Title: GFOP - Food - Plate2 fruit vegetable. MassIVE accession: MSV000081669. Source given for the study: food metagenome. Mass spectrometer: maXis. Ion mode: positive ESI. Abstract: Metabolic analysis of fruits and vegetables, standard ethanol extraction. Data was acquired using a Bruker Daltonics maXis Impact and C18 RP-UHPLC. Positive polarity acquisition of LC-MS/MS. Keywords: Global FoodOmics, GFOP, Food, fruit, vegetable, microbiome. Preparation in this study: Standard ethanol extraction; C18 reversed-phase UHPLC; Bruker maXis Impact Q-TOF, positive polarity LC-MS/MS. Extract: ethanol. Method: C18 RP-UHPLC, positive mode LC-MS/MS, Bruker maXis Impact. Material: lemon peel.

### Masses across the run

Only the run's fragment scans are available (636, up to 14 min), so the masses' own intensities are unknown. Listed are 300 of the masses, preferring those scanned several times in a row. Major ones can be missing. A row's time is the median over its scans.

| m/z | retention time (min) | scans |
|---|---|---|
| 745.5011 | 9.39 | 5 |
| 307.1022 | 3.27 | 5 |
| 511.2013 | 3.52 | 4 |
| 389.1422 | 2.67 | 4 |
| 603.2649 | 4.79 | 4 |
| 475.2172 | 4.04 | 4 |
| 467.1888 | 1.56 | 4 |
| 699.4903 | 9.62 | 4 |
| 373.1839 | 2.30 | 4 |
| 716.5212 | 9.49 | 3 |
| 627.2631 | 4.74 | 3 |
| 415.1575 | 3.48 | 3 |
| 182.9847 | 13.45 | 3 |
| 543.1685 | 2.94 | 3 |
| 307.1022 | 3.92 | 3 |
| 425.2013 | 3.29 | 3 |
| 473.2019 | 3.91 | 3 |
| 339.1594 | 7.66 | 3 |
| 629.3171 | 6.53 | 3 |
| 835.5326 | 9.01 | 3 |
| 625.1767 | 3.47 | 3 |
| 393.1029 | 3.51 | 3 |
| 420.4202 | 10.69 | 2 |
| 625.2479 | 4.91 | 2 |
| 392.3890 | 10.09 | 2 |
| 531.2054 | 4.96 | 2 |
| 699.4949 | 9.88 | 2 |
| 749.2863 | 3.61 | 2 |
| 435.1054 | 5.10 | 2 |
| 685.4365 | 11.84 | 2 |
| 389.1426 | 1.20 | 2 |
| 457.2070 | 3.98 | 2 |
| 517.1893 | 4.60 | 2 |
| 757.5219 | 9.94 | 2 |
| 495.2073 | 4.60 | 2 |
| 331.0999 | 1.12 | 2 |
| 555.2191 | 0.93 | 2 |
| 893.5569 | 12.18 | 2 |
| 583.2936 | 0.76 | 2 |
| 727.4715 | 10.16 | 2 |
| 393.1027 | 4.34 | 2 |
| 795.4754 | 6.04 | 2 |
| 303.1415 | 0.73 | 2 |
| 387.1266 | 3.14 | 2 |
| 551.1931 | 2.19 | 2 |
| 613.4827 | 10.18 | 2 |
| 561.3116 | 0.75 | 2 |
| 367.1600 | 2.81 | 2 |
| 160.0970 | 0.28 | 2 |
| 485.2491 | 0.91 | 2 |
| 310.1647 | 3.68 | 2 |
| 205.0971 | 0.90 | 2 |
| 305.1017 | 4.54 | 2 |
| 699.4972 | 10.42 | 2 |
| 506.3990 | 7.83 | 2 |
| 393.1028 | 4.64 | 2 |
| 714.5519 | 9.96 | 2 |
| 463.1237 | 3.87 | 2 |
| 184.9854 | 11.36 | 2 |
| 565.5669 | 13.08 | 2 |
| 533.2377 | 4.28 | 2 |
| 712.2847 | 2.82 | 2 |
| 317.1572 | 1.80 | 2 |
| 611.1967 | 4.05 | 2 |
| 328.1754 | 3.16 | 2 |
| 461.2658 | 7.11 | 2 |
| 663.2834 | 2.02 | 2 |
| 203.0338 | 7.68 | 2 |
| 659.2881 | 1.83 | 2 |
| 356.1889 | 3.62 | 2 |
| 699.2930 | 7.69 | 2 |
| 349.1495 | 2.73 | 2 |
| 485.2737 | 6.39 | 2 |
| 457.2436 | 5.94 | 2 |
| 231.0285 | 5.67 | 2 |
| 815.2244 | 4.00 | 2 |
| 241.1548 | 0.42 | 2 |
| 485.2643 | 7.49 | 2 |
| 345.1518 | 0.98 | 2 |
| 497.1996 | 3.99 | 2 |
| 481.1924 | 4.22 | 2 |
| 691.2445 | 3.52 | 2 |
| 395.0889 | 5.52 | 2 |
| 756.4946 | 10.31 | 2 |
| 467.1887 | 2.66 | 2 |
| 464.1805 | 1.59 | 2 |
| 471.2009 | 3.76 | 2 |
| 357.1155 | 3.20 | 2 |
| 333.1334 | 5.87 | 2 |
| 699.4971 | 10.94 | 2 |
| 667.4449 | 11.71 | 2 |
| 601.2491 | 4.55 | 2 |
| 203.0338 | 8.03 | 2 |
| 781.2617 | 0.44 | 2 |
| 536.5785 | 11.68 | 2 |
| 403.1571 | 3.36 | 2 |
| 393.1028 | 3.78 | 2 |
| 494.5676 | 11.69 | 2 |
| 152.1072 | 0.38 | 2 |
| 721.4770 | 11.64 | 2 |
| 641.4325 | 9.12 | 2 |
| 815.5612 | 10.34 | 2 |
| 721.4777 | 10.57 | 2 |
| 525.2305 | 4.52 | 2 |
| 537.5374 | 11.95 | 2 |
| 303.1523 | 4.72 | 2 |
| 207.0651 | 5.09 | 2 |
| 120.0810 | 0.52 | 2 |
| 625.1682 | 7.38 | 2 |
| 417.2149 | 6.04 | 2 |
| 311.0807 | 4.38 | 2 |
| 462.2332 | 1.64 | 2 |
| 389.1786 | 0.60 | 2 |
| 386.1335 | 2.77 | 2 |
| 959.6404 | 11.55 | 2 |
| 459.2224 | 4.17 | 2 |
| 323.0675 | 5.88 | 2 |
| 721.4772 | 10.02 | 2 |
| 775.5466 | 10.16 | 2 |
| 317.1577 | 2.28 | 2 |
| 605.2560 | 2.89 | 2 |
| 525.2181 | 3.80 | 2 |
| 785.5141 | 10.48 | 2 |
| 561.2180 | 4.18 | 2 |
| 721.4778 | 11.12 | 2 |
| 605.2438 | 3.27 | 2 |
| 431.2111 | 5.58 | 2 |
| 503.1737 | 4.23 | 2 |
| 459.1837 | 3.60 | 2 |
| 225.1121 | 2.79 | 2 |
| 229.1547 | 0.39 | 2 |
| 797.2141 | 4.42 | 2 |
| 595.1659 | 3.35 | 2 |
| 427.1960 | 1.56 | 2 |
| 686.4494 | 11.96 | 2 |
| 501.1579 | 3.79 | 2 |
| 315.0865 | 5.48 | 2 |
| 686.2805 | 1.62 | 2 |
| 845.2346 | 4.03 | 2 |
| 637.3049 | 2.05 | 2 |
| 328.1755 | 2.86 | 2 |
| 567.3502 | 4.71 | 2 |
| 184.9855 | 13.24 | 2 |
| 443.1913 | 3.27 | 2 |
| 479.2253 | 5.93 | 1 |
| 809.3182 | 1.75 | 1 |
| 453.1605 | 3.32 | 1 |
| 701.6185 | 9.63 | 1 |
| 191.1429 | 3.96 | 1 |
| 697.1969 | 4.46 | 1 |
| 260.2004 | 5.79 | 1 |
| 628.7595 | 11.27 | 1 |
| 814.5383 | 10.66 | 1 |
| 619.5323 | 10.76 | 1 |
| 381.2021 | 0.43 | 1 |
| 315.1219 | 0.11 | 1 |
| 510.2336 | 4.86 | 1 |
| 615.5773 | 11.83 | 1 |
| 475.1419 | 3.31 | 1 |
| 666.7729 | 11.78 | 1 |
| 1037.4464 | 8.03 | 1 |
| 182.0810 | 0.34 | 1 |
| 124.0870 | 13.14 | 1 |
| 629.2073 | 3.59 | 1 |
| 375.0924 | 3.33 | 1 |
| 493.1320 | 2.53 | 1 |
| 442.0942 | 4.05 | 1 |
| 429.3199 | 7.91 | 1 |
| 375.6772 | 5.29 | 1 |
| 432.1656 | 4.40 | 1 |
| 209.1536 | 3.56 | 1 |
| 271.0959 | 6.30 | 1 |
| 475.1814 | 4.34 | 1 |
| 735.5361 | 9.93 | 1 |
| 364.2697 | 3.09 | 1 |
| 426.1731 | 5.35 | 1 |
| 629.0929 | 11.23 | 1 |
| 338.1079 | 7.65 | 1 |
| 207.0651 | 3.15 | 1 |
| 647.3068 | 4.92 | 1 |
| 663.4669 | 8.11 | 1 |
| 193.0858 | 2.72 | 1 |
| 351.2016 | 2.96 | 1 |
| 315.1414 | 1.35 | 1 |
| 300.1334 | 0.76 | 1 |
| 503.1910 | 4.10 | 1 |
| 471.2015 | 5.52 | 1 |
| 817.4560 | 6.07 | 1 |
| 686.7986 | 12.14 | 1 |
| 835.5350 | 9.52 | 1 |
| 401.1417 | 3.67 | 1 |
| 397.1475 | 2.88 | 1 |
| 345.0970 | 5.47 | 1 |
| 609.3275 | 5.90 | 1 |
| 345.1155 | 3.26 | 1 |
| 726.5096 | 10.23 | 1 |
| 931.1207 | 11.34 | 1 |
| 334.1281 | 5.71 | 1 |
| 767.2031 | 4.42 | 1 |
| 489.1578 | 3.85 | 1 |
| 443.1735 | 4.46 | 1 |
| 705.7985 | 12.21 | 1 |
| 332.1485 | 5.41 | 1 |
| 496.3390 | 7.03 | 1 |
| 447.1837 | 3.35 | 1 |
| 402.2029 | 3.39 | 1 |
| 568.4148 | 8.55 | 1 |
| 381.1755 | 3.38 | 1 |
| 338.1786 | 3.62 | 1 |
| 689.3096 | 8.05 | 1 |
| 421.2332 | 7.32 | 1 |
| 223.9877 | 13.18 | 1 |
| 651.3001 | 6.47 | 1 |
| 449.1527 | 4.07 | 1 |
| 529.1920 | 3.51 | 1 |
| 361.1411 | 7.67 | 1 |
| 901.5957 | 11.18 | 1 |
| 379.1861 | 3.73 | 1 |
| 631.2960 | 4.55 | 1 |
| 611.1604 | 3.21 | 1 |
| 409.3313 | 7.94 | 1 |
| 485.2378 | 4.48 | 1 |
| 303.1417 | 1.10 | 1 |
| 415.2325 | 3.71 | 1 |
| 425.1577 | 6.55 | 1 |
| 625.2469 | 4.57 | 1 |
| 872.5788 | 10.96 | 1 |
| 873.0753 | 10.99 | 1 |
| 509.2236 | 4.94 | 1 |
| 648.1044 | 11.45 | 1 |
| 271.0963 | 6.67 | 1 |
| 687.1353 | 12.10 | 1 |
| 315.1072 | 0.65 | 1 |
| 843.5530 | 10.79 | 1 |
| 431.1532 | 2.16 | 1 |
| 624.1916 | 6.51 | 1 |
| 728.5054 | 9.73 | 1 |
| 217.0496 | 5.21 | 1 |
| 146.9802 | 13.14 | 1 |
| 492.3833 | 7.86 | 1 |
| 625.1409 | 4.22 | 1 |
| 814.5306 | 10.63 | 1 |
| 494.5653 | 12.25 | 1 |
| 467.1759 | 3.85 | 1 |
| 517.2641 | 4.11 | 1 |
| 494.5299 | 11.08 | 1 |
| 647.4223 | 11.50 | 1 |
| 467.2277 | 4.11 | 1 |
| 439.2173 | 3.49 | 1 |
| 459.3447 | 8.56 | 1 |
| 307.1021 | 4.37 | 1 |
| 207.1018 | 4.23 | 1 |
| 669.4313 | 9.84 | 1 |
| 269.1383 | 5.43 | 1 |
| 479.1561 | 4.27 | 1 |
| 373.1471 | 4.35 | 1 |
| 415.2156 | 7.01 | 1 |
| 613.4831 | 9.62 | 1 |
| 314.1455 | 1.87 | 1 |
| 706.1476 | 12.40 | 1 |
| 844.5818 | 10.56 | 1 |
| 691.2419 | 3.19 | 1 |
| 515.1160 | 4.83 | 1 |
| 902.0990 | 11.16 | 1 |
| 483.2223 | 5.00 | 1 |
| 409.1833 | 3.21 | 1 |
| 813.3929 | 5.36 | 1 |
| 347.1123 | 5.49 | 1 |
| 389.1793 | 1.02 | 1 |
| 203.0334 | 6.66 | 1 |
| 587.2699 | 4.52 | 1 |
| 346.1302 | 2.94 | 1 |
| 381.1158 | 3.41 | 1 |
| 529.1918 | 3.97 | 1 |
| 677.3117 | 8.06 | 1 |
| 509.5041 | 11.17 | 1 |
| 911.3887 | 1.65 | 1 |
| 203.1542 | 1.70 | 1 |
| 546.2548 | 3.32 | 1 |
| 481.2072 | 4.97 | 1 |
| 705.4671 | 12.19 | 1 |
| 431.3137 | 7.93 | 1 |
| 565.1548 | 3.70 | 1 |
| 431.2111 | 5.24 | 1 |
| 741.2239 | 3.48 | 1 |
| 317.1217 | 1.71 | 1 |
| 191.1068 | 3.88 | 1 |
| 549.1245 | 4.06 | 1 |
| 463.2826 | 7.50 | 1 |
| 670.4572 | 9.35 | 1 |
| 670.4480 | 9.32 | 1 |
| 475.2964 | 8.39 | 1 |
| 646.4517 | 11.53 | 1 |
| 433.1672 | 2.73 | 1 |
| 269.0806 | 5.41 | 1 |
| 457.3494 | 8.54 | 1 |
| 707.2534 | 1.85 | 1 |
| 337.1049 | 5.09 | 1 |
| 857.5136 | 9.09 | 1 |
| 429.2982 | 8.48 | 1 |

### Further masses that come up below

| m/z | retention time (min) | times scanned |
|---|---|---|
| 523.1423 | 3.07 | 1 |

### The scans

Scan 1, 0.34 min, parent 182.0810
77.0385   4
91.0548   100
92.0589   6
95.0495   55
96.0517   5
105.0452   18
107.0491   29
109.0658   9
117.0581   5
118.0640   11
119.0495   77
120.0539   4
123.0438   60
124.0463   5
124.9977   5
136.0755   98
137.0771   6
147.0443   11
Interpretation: C9H11NO3, seen as [M+H]+. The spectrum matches Tyrosine, NC(Cc1ccc(O)cc1)C(=O)O (MSI level 2). Belongs to Carboxylic acids and derivatives.
Peak assignments:
147.0443: C9H7O2+ (loss of H2O + NH3)
136.0755: C8H10NO+ tyrosine immonium
123.0438: C7H7O2+ (loss of C2H5NO)
119.0495: C8H7O+ (loss of CH5NO2)
107.0491: C7H7O+ hydroxybenzyl
95.0495: C6H7O+ (loss of C3H5NO2)
91.0548: C7H7+ benzyl/tropylium
77.0385: C6H5+ phenyl

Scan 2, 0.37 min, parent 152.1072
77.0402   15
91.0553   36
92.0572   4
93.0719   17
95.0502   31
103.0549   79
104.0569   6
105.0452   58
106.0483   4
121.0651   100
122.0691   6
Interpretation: Neutral formula C9H13NO ([M+H]+); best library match N-Methyltyramine, SMILES CNCCc1ccc(O)cc1. Class: Benzene and substituted derivatives.
Peak assignments:
121.0651: C8H9O+ (loss of CH5N)
103.0549: C8H7+

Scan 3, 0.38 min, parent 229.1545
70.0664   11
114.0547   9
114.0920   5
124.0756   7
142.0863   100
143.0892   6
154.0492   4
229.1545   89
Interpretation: [M]+ of C11H21N2O3; best candidate, uncertain: Tmap, CC(C(=O)N1CCCC1C(=O)[O-])[N+](C)(C)C.
Peak assignments:
229.1545: precursor
142.0863: C7H12NO2+ (loss of C4H9NO)
124.0756: C7H10NO+
114.0920: C6H12NO+
114.0547: C5H8NO2+
Ranked candidates:
Tmap, CC(C(=O)N1CCCC1C(=O)[O-])[N+](C)(C)C as [M]+, p=68%
C[N+](C)(C)CCC(=O)N1CCCC1C(=O)O as [M]+ (in silico), p=3%
none of these, p=29%

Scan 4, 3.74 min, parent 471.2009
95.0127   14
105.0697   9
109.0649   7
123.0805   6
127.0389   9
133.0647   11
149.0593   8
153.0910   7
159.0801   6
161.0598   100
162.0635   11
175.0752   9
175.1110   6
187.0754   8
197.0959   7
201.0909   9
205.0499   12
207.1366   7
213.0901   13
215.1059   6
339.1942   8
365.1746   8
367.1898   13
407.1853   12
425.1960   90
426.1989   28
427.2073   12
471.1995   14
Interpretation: Tentative: Limonin (C26H30O8, [M+H]+), CC1(C)OC2CC(=O)OCC23C1CC(=O)C1(C)C3CCC2(C)C(c3ccoc3)OC(=O)C3OC321, or a close isomer. Class: Lipids and lipid-like molecules / Prenol lipids.
Peak assignments:
471.1995: precursor
425.1960: C25H29O6+ (loss of CH2O2)
407.1853: C25H27O5+ (loss of CH2O2 + H2O)
367.1898: C23H27O4+
365.1746: C23H25O4+
339.1942: C22H27O3+
215.1059: C14H15O2+
213.0901: C14H13O2+
205.0499: C11H9O4+
201.0909: C13H13O2+
197.0959: C14H13O+
187.0754: C12H11O2+
175.0752: C11H11O2+
161.0598: C10H9O2+
159.0801: C11H11O+
149.0593: C9H9O2+
133.0647: C9H9O+
109.0649: C7H9O+
105.0697: C8H9+
95.0127: C5H3O2+

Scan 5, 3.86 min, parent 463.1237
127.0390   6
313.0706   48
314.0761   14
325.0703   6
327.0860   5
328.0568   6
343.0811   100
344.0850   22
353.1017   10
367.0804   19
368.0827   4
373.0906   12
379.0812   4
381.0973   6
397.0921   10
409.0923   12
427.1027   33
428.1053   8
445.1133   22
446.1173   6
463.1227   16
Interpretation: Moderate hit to Scoparin, c1(-c2ccc(O)c(OC)c2)cc(=O)c2c(O)cc(O)c(C3OC(CO)C(O)C(O)C3O)c2o1; C22H22O11 as [M+H]+. The formula is firmer than the structure. The spectrum does not separate it from Isoscoparin (COc1cc(-c2cc(=O)c3c(O)c(C4OC(CO)C(O)C(O)C4O)c(O)cc3o2)ccc1O). (Phenylpropanoids and polyketides > Flavonoids).
Peak assignments:
463.1227: precursor
445.1133: C22H21O10+ (loss of H2O)
427.1027: C22H19O9+ (loss of 2 H2O)
409.0923: C22H17O8+ (loss of 3 H2O)
397.0921: C21H17O8+
381.0973: C21H17O7+
379.0812: C21H15O7+
373.0906: C19H17O8+ (loss of C3H6O3)
367.0804: C20H15O7+
353.1017: C20H17O6+
343.0811: C18H15O7+
325.0703: C18H13O6+
313.0706: C17H13O6+

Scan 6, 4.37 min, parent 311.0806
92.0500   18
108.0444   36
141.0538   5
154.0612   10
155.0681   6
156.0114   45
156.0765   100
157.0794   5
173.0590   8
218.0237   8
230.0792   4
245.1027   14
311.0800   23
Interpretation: [M+H]+ of C12H14N4O4S, probably Sulfadimethoxine, COc1cc(NS(=O)(=O)c2ccc(N)cc2)nc(OC)n1. Likely class: Benzene and substituted derivatives.
Peak assignments:
311.0800: precursor
245.1027: C12H13N4O2+ (loss of H2O2S)
218.0237: C6H8N3O4S+ (loss of C6H7N)
156.0765: C6H10N3O2+
156.0114: C6H6NO2S+
154.0612: C6H8N3O2+
141.0538: C7H9O3+
108.0444: C6H6NO+
92.0500: C6H6N+
Ranked candidates for C12H14N4O4S [M+H]+:
Sulfadimethoxine, COc1cc(NS(=O)(=O)c2ccc(N)cc2)nc(OC)n1, p=79%
sulphamoprine, COc1cc(OC)nc(NS(=O)(=O)c2ccc(N)cc2)n1, p=9%
Sulfadoxine, COc1ncnc(NS(=O)(=O)c2ccc(N)cc2)c1OC, p=5%
none of these, p=7%

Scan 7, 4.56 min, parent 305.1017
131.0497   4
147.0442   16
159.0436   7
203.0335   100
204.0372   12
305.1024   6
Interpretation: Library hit: Oxypeucedanin; C16H16O6; [M+H]+; CC(C)(O)C(O)COc1c2ccoc2cc2oc(=O)ccc12. Compound class: Coumarins and derivatives.
Peak assignments:
305.1024: precursor
203.0335: C11H7O4+
159.0436: C10H7O2+
147.0442: C9H7O2+
131.0497: C9H7O+

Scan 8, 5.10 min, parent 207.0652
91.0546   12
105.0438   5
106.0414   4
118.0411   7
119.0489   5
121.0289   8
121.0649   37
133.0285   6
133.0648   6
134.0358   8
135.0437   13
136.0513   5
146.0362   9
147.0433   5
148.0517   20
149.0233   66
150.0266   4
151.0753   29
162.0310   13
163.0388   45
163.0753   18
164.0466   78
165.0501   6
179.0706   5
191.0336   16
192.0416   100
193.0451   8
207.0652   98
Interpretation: Level 2: Citropten | C11H10O4 | [M+H]+ | COc1cc(OC)c2ccc(=O)oc2c1. (Coumarins and derivatives).
Peak assignments:
207.0652: precursor
192.0416: C10H8O4+•
191.0336: C10H7O4+ (loss of CH4)
179.0706: C10H11O3+ (loss of CO)
164.0466: C9H8O3+•
163.0753: C10H11O2+ (loss of CO2)
163.0388: C9H7O3+ (loss of C2H4O)
162.0310: C9H6O3+•
151.0753: C9H11O2+ (loss of C2O2)
149.0233: C8H5O3+ (loss of C3H6O)
148.0517: C9H8O2+•
147.0433: C9H7O2+ (loss of C2H4O2)
135.0437: C8H7O2+ (loss of C3H4O2)
133.0648: C9H9O+ (loss of C2H2O3)
133.0285: C8H5O2+ (loss of C3H6O2)
121.0649: C8H9O+ (loss of C3H2O3)
121.0289: C7H5O2+ (loss of C4H6O2)
119.0489: C8H7O+ (loss of C3H4O3)

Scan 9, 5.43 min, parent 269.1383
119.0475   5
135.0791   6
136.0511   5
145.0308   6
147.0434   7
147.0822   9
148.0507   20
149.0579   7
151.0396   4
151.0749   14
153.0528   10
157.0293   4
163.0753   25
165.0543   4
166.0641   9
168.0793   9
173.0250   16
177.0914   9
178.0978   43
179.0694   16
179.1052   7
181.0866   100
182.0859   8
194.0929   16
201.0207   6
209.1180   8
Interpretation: [M+H]+ of C14H20O5; best candidate, uncertain: 3-(3,4,5-trimethoxyphenyl)propyl acetate, COc1cc(CCCOC(C)=O)cc(OC)c1OC.
Peak assignments:
209.1180: C12H17O3+ (loss of C2H4O2)
194.0929: C11H14O3+•
181.0866: C10H13O3+ (loss of C4H8O2)
179.0694: C10H11O3+ (loss of C4H10O2)
178.0978: C11H14O2+•
177.0914: C11H13O2+ (loss of C3H8O3)
165.0543: C9H9O3+
163.0753: C10H11O2+
151.0749: C9H11O2+
151.0396: C8H7O3+
147.0434: C9H7O2+
Ranked candidates for C14H20O5 [M+H]+:
3-(3,4,5-trimethoxyphenyl)propyl acetate, COc1cc(CCCOC(C)=O)cc(OC)c1OC, p=59%
CCC(OC(C)=O)c1cc(OC)c(OC)c(OC)c1, p=3%
none of these, p=38%

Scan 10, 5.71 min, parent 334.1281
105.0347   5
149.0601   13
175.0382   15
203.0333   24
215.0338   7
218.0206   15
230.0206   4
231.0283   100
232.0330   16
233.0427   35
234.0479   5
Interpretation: Likely Byakangelicol, COc1c2ccoc2c(OCC2OC2(C)C)c2oc(=O)ccc12 or a close isomer (C17H16O6, [M+NH4]+). Likely class: Coumarins and derivatives.
Peak assignments:
231.0283: C12H7O5+
218.0206: C11H6O5+•
215.0338: C12H7O4+
203.0333: C11H7O4+
175.0382: C10H7O3+
149.0601: C9H9O2+
Ranked candidates for C17H16O6 [M+NH4]+:
Byakangelicol, COc1c2ccoc2c(OCC2OC2(C)C)c2oc(=O)ccc12, p=40%
Isobyakangelicol, COc1c2ccoc2c(OCC(=O)C(C)C)c2oc(=O)ccc12, p=19%
Apaensin, C=C(C)C(O)COc1c2ccoc2c(OC)c2oc(=O)ccc12, p=11%
none of these, p=30%

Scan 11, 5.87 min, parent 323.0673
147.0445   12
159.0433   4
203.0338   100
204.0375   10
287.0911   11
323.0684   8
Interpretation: [M+H]+ of C16H15ClO5; best candidate, uncertain: CC(C)(Cl)C(O)COc1c2ccoc2cc2oc(=O)ccc12. Likely class: Coumarins and derivatives.
Peak assignments:
323.0684: precursor
287.0911: C16H15O5+ (loss of HCl)
203.0338: C11H7O4+
159.0433: C10H7O2+
147.0445: C9H7O2+
Ranked candidates for C16H15ClO5 [M+H]+:
CC(C)(Cl)C(O)COc1c2ccoc2cc2oc(=O)ccc12, p=56%
CC(C)(Cl)C(O)COc1coc2cc3oc(=O)ccc3cc12 (in silico), p=3%
none of these, p=41%

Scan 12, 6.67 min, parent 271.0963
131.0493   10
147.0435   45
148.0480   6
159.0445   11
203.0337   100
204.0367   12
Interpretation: [M+H]+ of C16H14O4; best candidate, uncertain: Imperatorin, CC(C)=CCOc1c2occc2cc2ccc(=O)oc12. Likely class: Coumarins and derivatives.
Peak assignments:
203.0337: C11H7O4+ (loss of C5H8)
159.0445: C10H7O2+
147.0435: C9H7O2+
131.0493: C9H7O+
Ranked candidates for C16H14O4 [M+H]+:
Imperatorin, CC(C)=CCOc1c2occc2cc2ccc(=O)oc12, p=61%
isoimperatorin, CC(C)=CCOc1c2ccoc2cc2oc(=O)ccc12, p=9%
9-(2-methylbut-3-en-2-yloxy)furo[3,2-g]chromen-7-one, C=CC(C)(C)Oc1c2occc2cc2ccc(=O)oc12, p=9%
none of these, p=21%

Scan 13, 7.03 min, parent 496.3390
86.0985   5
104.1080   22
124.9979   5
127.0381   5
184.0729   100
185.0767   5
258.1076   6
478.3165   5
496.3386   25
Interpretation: Fragments are those of a lysophosphatidylcholine. Mass fits LPC 16:0, C24H50NO7P, as [M+H]+.
Peak assignments:
496.3386: precursor
184.0729: C5H15NO4P+
127.0381: C6H7O3+

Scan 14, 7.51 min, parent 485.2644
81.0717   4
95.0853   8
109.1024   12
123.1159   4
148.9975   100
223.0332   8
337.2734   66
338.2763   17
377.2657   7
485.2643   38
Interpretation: Tentatively CCCCCC=CCC=CCCCCCCCC(=O)OCC(O)COP(=O)(O)OCC or a related isomer (C23H43O7P, [M+Na]+). Likely class: Glycerophospholipids.
Peak assignments:
485.2643: precursor
377.2657: C21H38NaO4+
337.2734: C21H37O3+
223.0332: C5H13NaO6P+
148.9975: C2H7NaO4P+
123.1159: C9H15+
95.0853: C7H11+
Ranked candidates for C23H43O7P [M+Na]+:
CCCCCC=CCC=CCCCCCCCC(=O)OCC(O)COP(=O)(O)OCC, p=35%
CCCCCC=CCC=CCCCCCCCC(=O)OCC(O)COP(=O)(OC)OC (in silico), p=7%
none of these, p=58%

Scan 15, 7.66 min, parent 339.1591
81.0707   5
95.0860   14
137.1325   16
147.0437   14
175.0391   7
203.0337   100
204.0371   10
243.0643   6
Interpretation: Likely 8-geranyloxypsoralen, CC(C)=CCCC(C)=CCOc1c2occc2cc2ccc(=O)oc12 or a close isomer (C21H22O4, [M+H]+). Likely class: Coumarins and derivatives.
Peak assignments:
243.0643: C14H11O4+ (loss of C7H12)
203.0337: C11H7O4+
175.0391: C10H7O3+
147.0437: C9H7O2+
137.1325: C10H17+
95.0860: C7H11+
81.0707: C6H9+
Ranked candidates for C21H22O4 [M+H]+:
8-geranyloxypsoralen, CC(C)=CCCC(C)=CCOc1c2occc2cc2ccc(=O)oc12, p=26%
CC1=C(COc2c3occc3cc3ccc(=O)oc23)CC(C)(C)CC1, p=8%
none of these, p=66%

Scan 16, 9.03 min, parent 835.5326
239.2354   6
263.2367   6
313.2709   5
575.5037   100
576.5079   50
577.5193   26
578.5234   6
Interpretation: A weak lead: PI 34:2, C43H79O13P, [M+H]+.
Peak assignments:
577.5193: C37H69O4+
575.5037: C37H67O4+
263.2367: C18H31O+

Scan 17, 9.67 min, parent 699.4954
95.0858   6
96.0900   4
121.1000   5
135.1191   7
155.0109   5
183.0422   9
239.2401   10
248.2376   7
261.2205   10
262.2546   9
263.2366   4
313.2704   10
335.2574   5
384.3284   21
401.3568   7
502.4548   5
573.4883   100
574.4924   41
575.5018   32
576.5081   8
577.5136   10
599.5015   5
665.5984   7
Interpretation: Tentatively CCC=CCC=CCC=CCCCCCCCC(=O)OC(COC(=O)CCCCCCCCCCCCCCC)COP(=O)(O)OCC or a related isomer (C39H71O8P, [M+H]+). Likely class: Glycerophospholipids. A better scan would help confirm this.
Peak assignments:
599.5015: C39H67O4+
575.5018: C37H67O4+
573.4883: C37H65O4+
335.2574: C21H35O3+
263.2366: C18H31O+
261.2205: C18H29O+
183.0422: C5H12O5P+
155.0109: C3H8O5P+
95.0858: C7H11+

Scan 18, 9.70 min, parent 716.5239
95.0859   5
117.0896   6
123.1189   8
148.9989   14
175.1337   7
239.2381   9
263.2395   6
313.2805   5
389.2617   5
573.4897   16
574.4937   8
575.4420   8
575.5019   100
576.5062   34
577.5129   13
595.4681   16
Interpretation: [M+H]+ of PE 34:2, C39H74NO8P (rule-based lipid annotation).
Peak assignments:
595.4681: C32H68O7P+
575.5019: C37H67O4+
575.4420: C32H64O6P+
574.4937: C33H69NO4P+
175.1337: C9H19O3+
148.9989: C4H6O4P+
95.0859: C7H11+

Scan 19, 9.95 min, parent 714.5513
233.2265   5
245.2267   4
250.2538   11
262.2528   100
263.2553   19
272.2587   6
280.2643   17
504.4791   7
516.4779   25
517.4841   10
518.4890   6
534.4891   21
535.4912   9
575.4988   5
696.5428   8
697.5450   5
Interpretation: A weak lead: HexCer 34:2;O3, C40H75NO9, [M+H]+.
Peak assignments:
696.5428: C40H74NO8+ (loss of H2O)
534.4891: C34H64NO3+
516.4779: C34H62NO2+
280.2643: C18H34NO+
272.2587: C16H34NO2+
262.2528: C18H32N+
245.2267: C18H29+
233.2265: C17H29+

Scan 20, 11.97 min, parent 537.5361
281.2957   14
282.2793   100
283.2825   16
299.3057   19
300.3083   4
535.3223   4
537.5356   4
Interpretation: Tentatively N-[2-(hexadecanoylamino)ethyl]hexadecanamide, CCCCCCCCCCCCCCCC(=O)NCCNC(=O)CCCCCCCCCCCCCCC or a related isomer (C34H68N2O2, [M+H]+). Likely class: Fatty Acyls.
Peak assignments:
537.5356: precursor
299.3057: C18H39N2O+
282.2793: C18H36NO+
281.2957: C18H37N2+

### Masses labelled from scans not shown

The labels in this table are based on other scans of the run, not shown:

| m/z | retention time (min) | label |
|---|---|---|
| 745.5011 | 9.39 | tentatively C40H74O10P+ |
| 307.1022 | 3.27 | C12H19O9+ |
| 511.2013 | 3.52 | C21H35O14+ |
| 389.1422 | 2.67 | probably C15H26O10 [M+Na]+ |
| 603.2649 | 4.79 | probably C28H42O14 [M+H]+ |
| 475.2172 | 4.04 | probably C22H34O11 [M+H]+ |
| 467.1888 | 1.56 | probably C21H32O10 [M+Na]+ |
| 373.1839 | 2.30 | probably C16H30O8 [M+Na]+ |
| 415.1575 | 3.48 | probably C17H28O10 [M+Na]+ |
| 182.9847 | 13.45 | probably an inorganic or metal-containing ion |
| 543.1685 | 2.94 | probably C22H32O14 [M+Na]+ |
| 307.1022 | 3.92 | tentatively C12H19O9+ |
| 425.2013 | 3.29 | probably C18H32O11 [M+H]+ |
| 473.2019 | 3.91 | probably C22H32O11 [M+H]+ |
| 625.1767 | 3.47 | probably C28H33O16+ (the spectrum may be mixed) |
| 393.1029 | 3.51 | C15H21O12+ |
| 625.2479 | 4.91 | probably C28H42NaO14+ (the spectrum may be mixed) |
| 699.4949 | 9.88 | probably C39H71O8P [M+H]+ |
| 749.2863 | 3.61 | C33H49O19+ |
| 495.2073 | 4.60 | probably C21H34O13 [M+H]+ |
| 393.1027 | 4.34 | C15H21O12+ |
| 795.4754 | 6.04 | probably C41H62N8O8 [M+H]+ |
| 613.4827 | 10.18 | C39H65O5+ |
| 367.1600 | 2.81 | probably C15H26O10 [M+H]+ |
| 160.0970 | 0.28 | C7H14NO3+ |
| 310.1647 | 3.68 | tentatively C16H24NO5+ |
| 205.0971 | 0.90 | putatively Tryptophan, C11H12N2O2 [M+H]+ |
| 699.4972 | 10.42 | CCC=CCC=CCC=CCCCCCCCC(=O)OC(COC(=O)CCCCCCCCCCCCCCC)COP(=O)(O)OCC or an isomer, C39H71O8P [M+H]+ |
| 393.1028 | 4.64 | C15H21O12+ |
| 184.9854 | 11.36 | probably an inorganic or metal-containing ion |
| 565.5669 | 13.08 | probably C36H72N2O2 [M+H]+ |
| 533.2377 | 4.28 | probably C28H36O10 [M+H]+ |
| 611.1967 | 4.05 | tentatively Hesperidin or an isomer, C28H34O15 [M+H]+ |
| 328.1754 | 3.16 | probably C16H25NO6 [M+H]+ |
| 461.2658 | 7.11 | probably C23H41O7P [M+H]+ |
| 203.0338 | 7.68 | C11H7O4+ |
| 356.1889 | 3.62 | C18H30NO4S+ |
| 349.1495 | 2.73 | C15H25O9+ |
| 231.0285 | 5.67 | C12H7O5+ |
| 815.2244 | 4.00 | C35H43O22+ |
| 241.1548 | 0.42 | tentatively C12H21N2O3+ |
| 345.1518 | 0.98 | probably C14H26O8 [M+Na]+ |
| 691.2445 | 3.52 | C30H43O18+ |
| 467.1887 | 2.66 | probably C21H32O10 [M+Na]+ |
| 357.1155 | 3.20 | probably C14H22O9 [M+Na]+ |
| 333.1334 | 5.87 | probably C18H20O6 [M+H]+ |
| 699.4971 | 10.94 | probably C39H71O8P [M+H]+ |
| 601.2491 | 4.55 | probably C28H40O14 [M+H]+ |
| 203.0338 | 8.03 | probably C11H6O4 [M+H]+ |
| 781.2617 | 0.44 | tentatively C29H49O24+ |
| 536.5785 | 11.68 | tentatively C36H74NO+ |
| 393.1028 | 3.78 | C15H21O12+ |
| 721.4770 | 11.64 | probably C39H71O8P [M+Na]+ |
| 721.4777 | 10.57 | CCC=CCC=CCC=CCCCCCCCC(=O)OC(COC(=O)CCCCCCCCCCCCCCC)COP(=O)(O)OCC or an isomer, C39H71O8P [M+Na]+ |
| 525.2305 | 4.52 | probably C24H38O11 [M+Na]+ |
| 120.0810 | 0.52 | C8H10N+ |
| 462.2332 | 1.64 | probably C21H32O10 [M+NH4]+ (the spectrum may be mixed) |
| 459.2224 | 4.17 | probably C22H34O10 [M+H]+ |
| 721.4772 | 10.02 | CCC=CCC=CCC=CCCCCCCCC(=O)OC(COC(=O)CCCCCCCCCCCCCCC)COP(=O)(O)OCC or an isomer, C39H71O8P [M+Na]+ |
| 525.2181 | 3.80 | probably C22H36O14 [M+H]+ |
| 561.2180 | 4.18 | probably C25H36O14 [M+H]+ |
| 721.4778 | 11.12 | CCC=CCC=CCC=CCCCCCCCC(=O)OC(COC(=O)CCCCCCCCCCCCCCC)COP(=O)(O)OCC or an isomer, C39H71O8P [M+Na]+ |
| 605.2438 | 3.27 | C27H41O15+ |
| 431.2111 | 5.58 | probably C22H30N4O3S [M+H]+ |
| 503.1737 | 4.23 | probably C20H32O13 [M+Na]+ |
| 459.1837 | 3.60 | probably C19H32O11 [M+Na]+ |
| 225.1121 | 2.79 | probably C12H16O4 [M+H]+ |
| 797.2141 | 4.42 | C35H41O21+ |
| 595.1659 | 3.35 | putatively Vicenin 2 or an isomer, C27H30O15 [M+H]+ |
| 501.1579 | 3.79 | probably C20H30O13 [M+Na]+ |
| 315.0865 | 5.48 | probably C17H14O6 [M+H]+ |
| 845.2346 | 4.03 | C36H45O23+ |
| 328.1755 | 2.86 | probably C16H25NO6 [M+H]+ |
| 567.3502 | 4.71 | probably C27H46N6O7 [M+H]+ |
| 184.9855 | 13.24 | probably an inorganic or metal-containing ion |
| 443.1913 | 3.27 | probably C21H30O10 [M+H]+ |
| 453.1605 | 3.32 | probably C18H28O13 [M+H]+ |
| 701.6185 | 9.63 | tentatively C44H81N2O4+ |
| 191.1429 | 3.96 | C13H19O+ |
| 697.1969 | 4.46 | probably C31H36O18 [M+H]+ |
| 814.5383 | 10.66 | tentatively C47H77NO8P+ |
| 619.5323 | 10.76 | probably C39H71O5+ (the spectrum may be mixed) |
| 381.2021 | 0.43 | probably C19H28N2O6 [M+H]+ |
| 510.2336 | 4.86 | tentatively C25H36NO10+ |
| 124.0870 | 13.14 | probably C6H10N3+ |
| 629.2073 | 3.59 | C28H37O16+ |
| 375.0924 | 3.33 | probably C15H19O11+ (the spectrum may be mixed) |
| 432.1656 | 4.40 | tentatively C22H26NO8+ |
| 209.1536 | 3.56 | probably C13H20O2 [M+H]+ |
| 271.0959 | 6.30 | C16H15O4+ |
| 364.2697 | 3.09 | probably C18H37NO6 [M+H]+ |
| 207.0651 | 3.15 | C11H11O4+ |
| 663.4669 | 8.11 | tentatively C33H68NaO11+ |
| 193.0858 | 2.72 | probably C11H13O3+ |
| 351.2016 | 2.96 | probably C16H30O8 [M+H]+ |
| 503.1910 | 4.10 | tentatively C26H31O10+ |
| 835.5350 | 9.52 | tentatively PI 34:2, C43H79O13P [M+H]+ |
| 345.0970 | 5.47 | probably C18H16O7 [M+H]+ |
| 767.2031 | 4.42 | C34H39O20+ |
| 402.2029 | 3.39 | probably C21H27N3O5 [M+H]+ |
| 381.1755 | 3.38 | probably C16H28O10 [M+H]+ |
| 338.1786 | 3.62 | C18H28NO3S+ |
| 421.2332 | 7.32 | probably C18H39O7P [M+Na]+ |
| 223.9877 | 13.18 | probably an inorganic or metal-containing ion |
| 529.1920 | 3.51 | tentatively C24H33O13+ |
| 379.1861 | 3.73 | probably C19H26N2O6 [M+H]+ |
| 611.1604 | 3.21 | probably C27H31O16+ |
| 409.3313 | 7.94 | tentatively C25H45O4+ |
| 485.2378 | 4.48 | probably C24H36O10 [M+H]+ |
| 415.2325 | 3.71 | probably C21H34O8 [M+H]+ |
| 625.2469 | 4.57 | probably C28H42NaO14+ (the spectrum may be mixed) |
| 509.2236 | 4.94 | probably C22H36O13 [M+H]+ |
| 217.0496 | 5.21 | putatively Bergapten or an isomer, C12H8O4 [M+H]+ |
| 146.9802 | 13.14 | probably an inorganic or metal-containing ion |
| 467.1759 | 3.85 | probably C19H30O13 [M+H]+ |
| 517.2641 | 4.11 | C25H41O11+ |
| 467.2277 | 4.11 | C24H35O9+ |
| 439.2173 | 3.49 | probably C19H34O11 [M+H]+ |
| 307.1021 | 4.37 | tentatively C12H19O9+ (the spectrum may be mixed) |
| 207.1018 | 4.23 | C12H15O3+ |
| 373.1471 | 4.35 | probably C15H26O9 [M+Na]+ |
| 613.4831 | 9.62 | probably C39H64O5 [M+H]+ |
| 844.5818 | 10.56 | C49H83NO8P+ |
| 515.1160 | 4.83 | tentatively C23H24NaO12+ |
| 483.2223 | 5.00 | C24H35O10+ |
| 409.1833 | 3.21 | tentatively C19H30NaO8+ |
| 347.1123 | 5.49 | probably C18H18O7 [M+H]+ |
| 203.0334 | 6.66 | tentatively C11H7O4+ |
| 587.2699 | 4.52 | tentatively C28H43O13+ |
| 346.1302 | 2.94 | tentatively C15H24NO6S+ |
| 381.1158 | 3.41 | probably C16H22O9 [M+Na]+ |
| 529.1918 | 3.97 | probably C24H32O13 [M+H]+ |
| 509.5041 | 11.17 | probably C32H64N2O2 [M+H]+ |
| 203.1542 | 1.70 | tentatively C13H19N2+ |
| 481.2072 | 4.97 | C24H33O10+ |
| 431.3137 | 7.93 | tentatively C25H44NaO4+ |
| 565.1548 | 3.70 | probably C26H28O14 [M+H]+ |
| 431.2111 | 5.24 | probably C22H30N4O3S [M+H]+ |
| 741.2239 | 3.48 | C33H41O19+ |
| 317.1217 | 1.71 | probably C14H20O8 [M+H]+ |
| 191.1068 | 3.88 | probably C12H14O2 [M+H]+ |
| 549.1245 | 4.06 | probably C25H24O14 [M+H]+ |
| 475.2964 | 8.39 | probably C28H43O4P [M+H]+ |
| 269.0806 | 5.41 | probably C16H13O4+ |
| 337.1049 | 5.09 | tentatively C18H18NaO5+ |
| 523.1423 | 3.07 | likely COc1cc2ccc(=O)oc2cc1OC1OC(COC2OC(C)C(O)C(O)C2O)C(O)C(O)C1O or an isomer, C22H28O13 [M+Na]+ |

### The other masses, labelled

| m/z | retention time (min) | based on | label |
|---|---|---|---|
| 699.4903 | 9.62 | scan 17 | tentatively CCC=CCC=CCC=CCCCCCCCC(=O)OC(COC(=O)CCCCCCCCCCCCCCC)COP(=O)(O)OCC or an isomer, C39H71O8P [M+H]+ |
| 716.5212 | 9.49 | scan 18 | PE 34:2, C39H74NO8P [M+H]+ |
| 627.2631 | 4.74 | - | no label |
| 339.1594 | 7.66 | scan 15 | likely 8-geranyloxypsoralen or an isomer, C21H22O4 [M+H]+ |
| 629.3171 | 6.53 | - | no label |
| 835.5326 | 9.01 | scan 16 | tentatively PI 34:2, C43H79O13P [M+H]+ |
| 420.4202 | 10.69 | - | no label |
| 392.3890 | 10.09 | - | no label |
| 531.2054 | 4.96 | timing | probably [M+Na]+ of the molecule that gives 509.2236 (C22H36O13) |
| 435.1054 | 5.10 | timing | probably [2M+Na]+ of the molecule that gives 207.0651 (putatively Citropten) |
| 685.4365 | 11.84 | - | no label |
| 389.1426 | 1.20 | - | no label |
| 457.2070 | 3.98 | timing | probably [M+H-H2O]+ of the molecule that gives 475.2172 (C22H34O11) |
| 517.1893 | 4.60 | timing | probably [M+Na]+ of the molecule that gives 495.2073 (C21H34O13) |
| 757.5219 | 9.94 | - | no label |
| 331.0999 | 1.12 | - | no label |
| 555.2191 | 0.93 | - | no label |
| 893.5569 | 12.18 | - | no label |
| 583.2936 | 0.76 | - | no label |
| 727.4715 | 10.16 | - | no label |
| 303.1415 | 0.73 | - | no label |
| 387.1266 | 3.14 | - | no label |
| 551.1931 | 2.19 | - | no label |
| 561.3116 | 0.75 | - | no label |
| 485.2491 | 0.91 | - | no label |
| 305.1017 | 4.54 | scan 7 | putatively Oxypeucedanin, C16H16O6 [M+H]+ |
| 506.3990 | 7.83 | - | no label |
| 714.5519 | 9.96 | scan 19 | tentatively HexCer 34:2;O3, C40H75NO9 [M+H]+ |
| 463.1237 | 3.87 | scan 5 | tentatively Scoparin or an isomer, C22H22O11 [M+H]+ |
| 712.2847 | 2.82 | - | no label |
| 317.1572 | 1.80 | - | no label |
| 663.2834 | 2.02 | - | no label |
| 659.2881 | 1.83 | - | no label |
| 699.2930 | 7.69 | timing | probably [2M+Na]+ of the molecule that gives 339.1594 (likely 8-geranyloxypsoralen or an isomer) |
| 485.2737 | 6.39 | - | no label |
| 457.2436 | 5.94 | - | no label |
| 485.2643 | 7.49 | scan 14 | tentatively CCCCCC=CCC=CCCCCCCCC(=O)OCC(O)COP(=O)(O)OCC or an isomer, C23H43O7P [M+Na]+ |
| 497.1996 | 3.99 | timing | probably [M+Na]+ of the molecule that gives 475.2172 (C22H34O11) |
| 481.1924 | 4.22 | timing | probably [M+H]+ of the molecule that gives 503.1737 (C20H32O13) |
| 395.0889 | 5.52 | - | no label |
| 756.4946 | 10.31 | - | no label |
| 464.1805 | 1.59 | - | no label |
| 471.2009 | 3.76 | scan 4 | tentatively Limonin or an isomer, C26H30O8 [M+H]+ |
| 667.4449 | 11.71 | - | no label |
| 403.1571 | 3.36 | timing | probably [M+Na]+ of the molecule that gives 381.1755 (C16H28O10) |
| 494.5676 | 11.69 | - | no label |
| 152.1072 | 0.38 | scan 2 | putatively N-Methyltyramine, C9H13NO [M+H]+ |
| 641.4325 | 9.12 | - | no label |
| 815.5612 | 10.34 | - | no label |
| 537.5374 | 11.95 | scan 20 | tentatively N-[2-(hexadecanoylamino)ethyl]hexadecanamide or an isomer, C34H68N2O2 [M+H]+, usually a lab contaminant |
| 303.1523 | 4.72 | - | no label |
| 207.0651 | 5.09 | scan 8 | putatively Citropten, C11H10O4 [M+H]+ |
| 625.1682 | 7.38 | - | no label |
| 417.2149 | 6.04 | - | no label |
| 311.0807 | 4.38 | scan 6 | likely Sulfadimethoxine, C12H14N4O4S [M+H]+, often an added standard |
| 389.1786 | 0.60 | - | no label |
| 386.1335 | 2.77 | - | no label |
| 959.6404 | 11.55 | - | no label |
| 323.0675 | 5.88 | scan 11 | tentatively CC(C)(Cl)C(O)COc1c2ccoc2cc2oc(=O)ccc12, C16H15ClO5 [M+H]+ |
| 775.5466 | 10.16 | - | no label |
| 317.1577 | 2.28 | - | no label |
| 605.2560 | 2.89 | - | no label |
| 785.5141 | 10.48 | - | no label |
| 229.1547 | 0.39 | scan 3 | tentatively Tmap, C11H21N2O3 [M]+ |
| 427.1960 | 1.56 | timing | probably [M+H-H2O]+ of the molecule that gives 462.2332 (C21H32O10) |
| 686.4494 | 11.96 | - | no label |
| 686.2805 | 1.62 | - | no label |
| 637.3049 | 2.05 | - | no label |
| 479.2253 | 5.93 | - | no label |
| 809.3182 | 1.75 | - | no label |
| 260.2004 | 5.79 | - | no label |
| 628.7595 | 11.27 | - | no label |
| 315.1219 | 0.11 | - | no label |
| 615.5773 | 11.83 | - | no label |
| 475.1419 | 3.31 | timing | probably [M+Na]+ of the molecule that gives 453.1605 (C18H28O13) |
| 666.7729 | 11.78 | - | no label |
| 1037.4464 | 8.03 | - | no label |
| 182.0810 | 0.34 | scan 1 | putatively Tyrosine, C9H11NO3 [M+H]+ |
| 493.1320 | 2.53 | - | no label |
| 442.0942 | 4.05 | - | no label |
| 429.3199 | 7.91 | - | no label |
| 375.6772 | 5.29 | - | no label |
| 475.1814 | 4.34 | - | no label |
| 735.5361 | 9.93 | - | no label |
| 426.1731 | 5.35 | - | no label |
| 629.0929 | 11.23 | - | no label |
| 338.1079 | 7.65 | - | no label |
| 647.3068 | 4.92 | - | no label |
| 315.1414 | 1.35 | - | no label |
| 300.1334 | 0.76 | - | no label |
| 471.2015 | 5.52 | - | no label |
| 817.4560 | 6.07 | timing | probably [M+Na]+ of the molecule that gives 795.4754 (C41H62N8O8) |
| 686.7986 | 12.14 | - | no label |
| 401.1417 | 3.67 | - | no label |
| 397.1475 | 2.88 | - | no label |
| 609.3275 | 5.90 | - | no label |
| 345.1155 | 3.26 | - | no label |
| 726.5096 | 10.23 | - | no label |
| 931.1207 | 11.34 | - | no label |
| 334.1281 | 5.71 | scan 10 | likely Byakangelicol or an isomer, C17H16O6 [M+NH4]+ |
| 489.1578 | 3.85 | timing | probably [M+Na]+ of the molecule that gives 467.1759 (C19H30O13) |
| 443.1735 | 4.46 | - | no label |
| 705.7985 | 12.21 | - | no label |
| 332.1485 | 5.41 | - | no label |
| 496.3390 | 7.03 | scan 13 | LPC 16:0, C24H50NO7P [M+H]+ |
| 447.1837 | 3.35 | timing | probably [M+Na]+ of the molecule that gives 425.2013 (C18H32O11) |
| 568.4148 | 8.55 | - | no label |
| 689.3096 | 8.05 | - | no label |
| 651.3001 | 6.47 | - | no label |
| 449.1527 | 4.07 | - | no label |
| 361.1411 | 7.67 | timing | probably [M+Na]+ of the molecule that gives 339.1594 (likely 8-geranyloxypsoralen or an isomer) |
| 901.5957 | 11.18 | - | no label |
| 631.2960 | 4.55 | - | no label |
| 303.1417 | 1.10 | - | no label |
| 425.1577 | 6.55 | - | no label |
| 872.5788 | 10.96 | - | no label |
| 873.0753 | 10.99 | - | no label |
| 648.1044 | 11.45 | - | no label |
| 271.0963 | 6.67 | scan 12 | tentatively Imperatorin, C16H14O4 [M+H]+ |
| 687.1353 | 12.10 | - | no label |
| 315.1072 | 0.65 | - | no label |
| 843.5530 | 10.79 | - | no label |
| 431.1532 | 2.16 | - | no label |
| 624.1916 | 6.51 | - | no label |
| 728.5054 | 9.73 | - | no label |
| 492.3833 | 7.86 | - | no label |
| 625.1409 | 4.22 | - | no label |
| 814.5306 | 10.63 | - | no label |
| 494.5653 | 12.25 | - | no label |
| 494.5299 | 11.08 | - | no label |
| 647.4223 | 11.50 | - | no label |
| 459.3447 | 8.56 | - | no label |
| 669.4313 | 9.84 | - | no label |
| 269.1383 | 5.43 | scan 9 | tentatively 3-(3,4,5-trimethoxyphenyl)propyl acetate, C14H20O5 [M+H]+ |
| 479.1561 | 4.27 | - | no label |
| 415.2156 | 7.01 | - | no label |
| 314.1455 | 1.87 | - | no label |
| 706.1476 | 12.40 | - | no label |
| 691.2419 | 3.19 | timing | probably [2M+Na]+ of the molecule that gives 357.1155 (C14H22O9) |
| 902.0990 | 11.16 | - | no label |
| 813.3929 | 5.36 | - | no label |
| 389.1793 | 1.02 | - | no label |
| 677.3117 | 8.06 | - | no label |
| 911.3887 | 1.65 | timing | probably [2M+Na]+ of the molecule that gives 462.2332 (C21H32O10) |
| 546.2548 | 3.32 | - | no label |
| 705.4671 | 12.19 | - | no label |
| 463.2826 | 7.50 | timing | probably [M+H]+ of the molecule that gives 485.2643 (tentatively CCCCCC=CCC=CCCCCCCCC(=O)OCC(O)COP(=O)(O)OCC or an isomer) |
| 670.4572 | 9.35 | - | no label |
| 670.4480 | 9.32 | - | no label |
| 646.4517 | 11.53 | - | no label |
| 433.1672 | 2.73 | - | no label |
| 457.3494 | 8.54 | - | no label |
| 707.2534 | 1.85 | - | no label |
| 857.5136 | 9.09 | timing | probably [M+Na]+ of the molecule that gives 835.5326 (tentatively PI 34:2) |
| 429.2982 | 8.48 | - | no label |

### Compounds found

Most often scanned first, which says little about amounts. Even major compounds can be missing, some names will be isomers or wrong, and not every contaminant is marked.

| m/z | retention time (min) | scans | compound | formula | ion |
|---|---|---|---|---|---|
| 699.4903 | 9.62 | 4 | tentatively CCC=CCC=CCC=CCCCCCCCC(=O)OC(COC(=O)CCCCCCCCCCCCCCC)COP(=O)(O)OCC or an isomer | C39H71O8P | [M+H]+ |
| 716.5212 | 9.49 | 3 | PE 34:2 | C39H74NO8P | [M+H]+ |
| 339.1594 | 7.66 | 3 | likely 8-geranyloxypsoralen or an isomer | C21H22O4 | [M+H]+ |
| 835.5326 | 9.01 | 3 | tentatively PI 34:2 | C43H79O13P | [M+H]+ |
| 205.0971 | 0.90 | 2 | putatively Tryptophan | C11H12N2O2 | [M+H]+ |
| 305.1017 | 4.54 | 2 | putatively Oxypeucedanin | C16H16O6 | [M+H]+ |
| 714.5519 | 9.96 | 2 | tentatively HexCer 34:2;O3 | C40H75NO9 | [M+H]+ |
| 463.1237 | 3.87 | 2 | tentatively Scoparin or an isomer | C22H22O11 | [M+H]+ |
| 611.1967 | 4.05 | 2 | tentatively Hesperidin or an isomer | C28H34O15 | [M+H]+ |
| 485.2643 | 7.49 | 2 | tentatively CCCCCC=CCC=CCCCCCCCC(=O)OCC(O)COP(=O)(O)OCC or an isomer | C23H43O7P | [M+Na]+ |
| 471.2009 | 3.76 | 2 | tentatively Limonin or an isomer | C26H30O8 | [M+H]+ |
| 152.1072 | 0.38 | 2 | putatively N-Methyltyramine | C9H13NO | [M+H]+ |
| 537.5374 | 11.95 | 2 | tentatively N-[2-(hexadecanoylamino)ethyl]hexadecanamide or an isomer, usually a lab contaminant | C34H68N2O2 | [M+H]+ |
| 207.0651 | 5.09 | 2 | putatively Citropten | C11H10O4 | [M+H]+ |
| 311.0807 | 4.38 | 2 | likely Sulfadimethoxine, often an added standard | C12H14N4O4S | [M+H]+ |
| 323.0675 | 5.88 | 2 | tentatively CC(C)(Cl)C(O)COc1c2ccoc2cc2oc(=O)ccc12 | C16H15ClO5 | [M+H]+ |
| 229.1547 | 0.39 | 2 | tentatively Tmap | C11H21N2O3 | [M]+ |
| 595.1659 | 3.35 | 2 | putatively Vicenin 2 or an isomer | C27H30O15 | [M+H]+ |
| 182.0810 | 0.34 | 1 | putatively Tyrosine | C9H11NO3 | [M+H]+ |
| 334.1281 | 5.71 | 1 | likely Byakangelicol or an isomer | C17H16O6 | [M+NH4]+ |
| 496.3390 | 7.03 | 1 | LPC 16:0 | C24H50NO7P | [M+H]+ |
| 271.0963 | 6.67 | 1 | tentatively Imperatorin | C16H14O4 | [M+H]+ |
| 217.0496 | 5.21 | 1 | putatively Bergapten or an isomer | C12H8O4 | [M+H]+ |
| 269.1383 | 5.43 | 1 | tentatively 3-(3,4,5-trimethoxyphenyl)propyl acetate | C14H20O5 | [M+H]+ |
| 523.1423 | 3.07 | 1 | likely COc1cc2ccc(=O)oc2cc1OC1OC(COC2OC(C)C(O)C(O)C2O)C(O)C(O)C1O or an isomer | C22H28O13 | [M+Na]+ |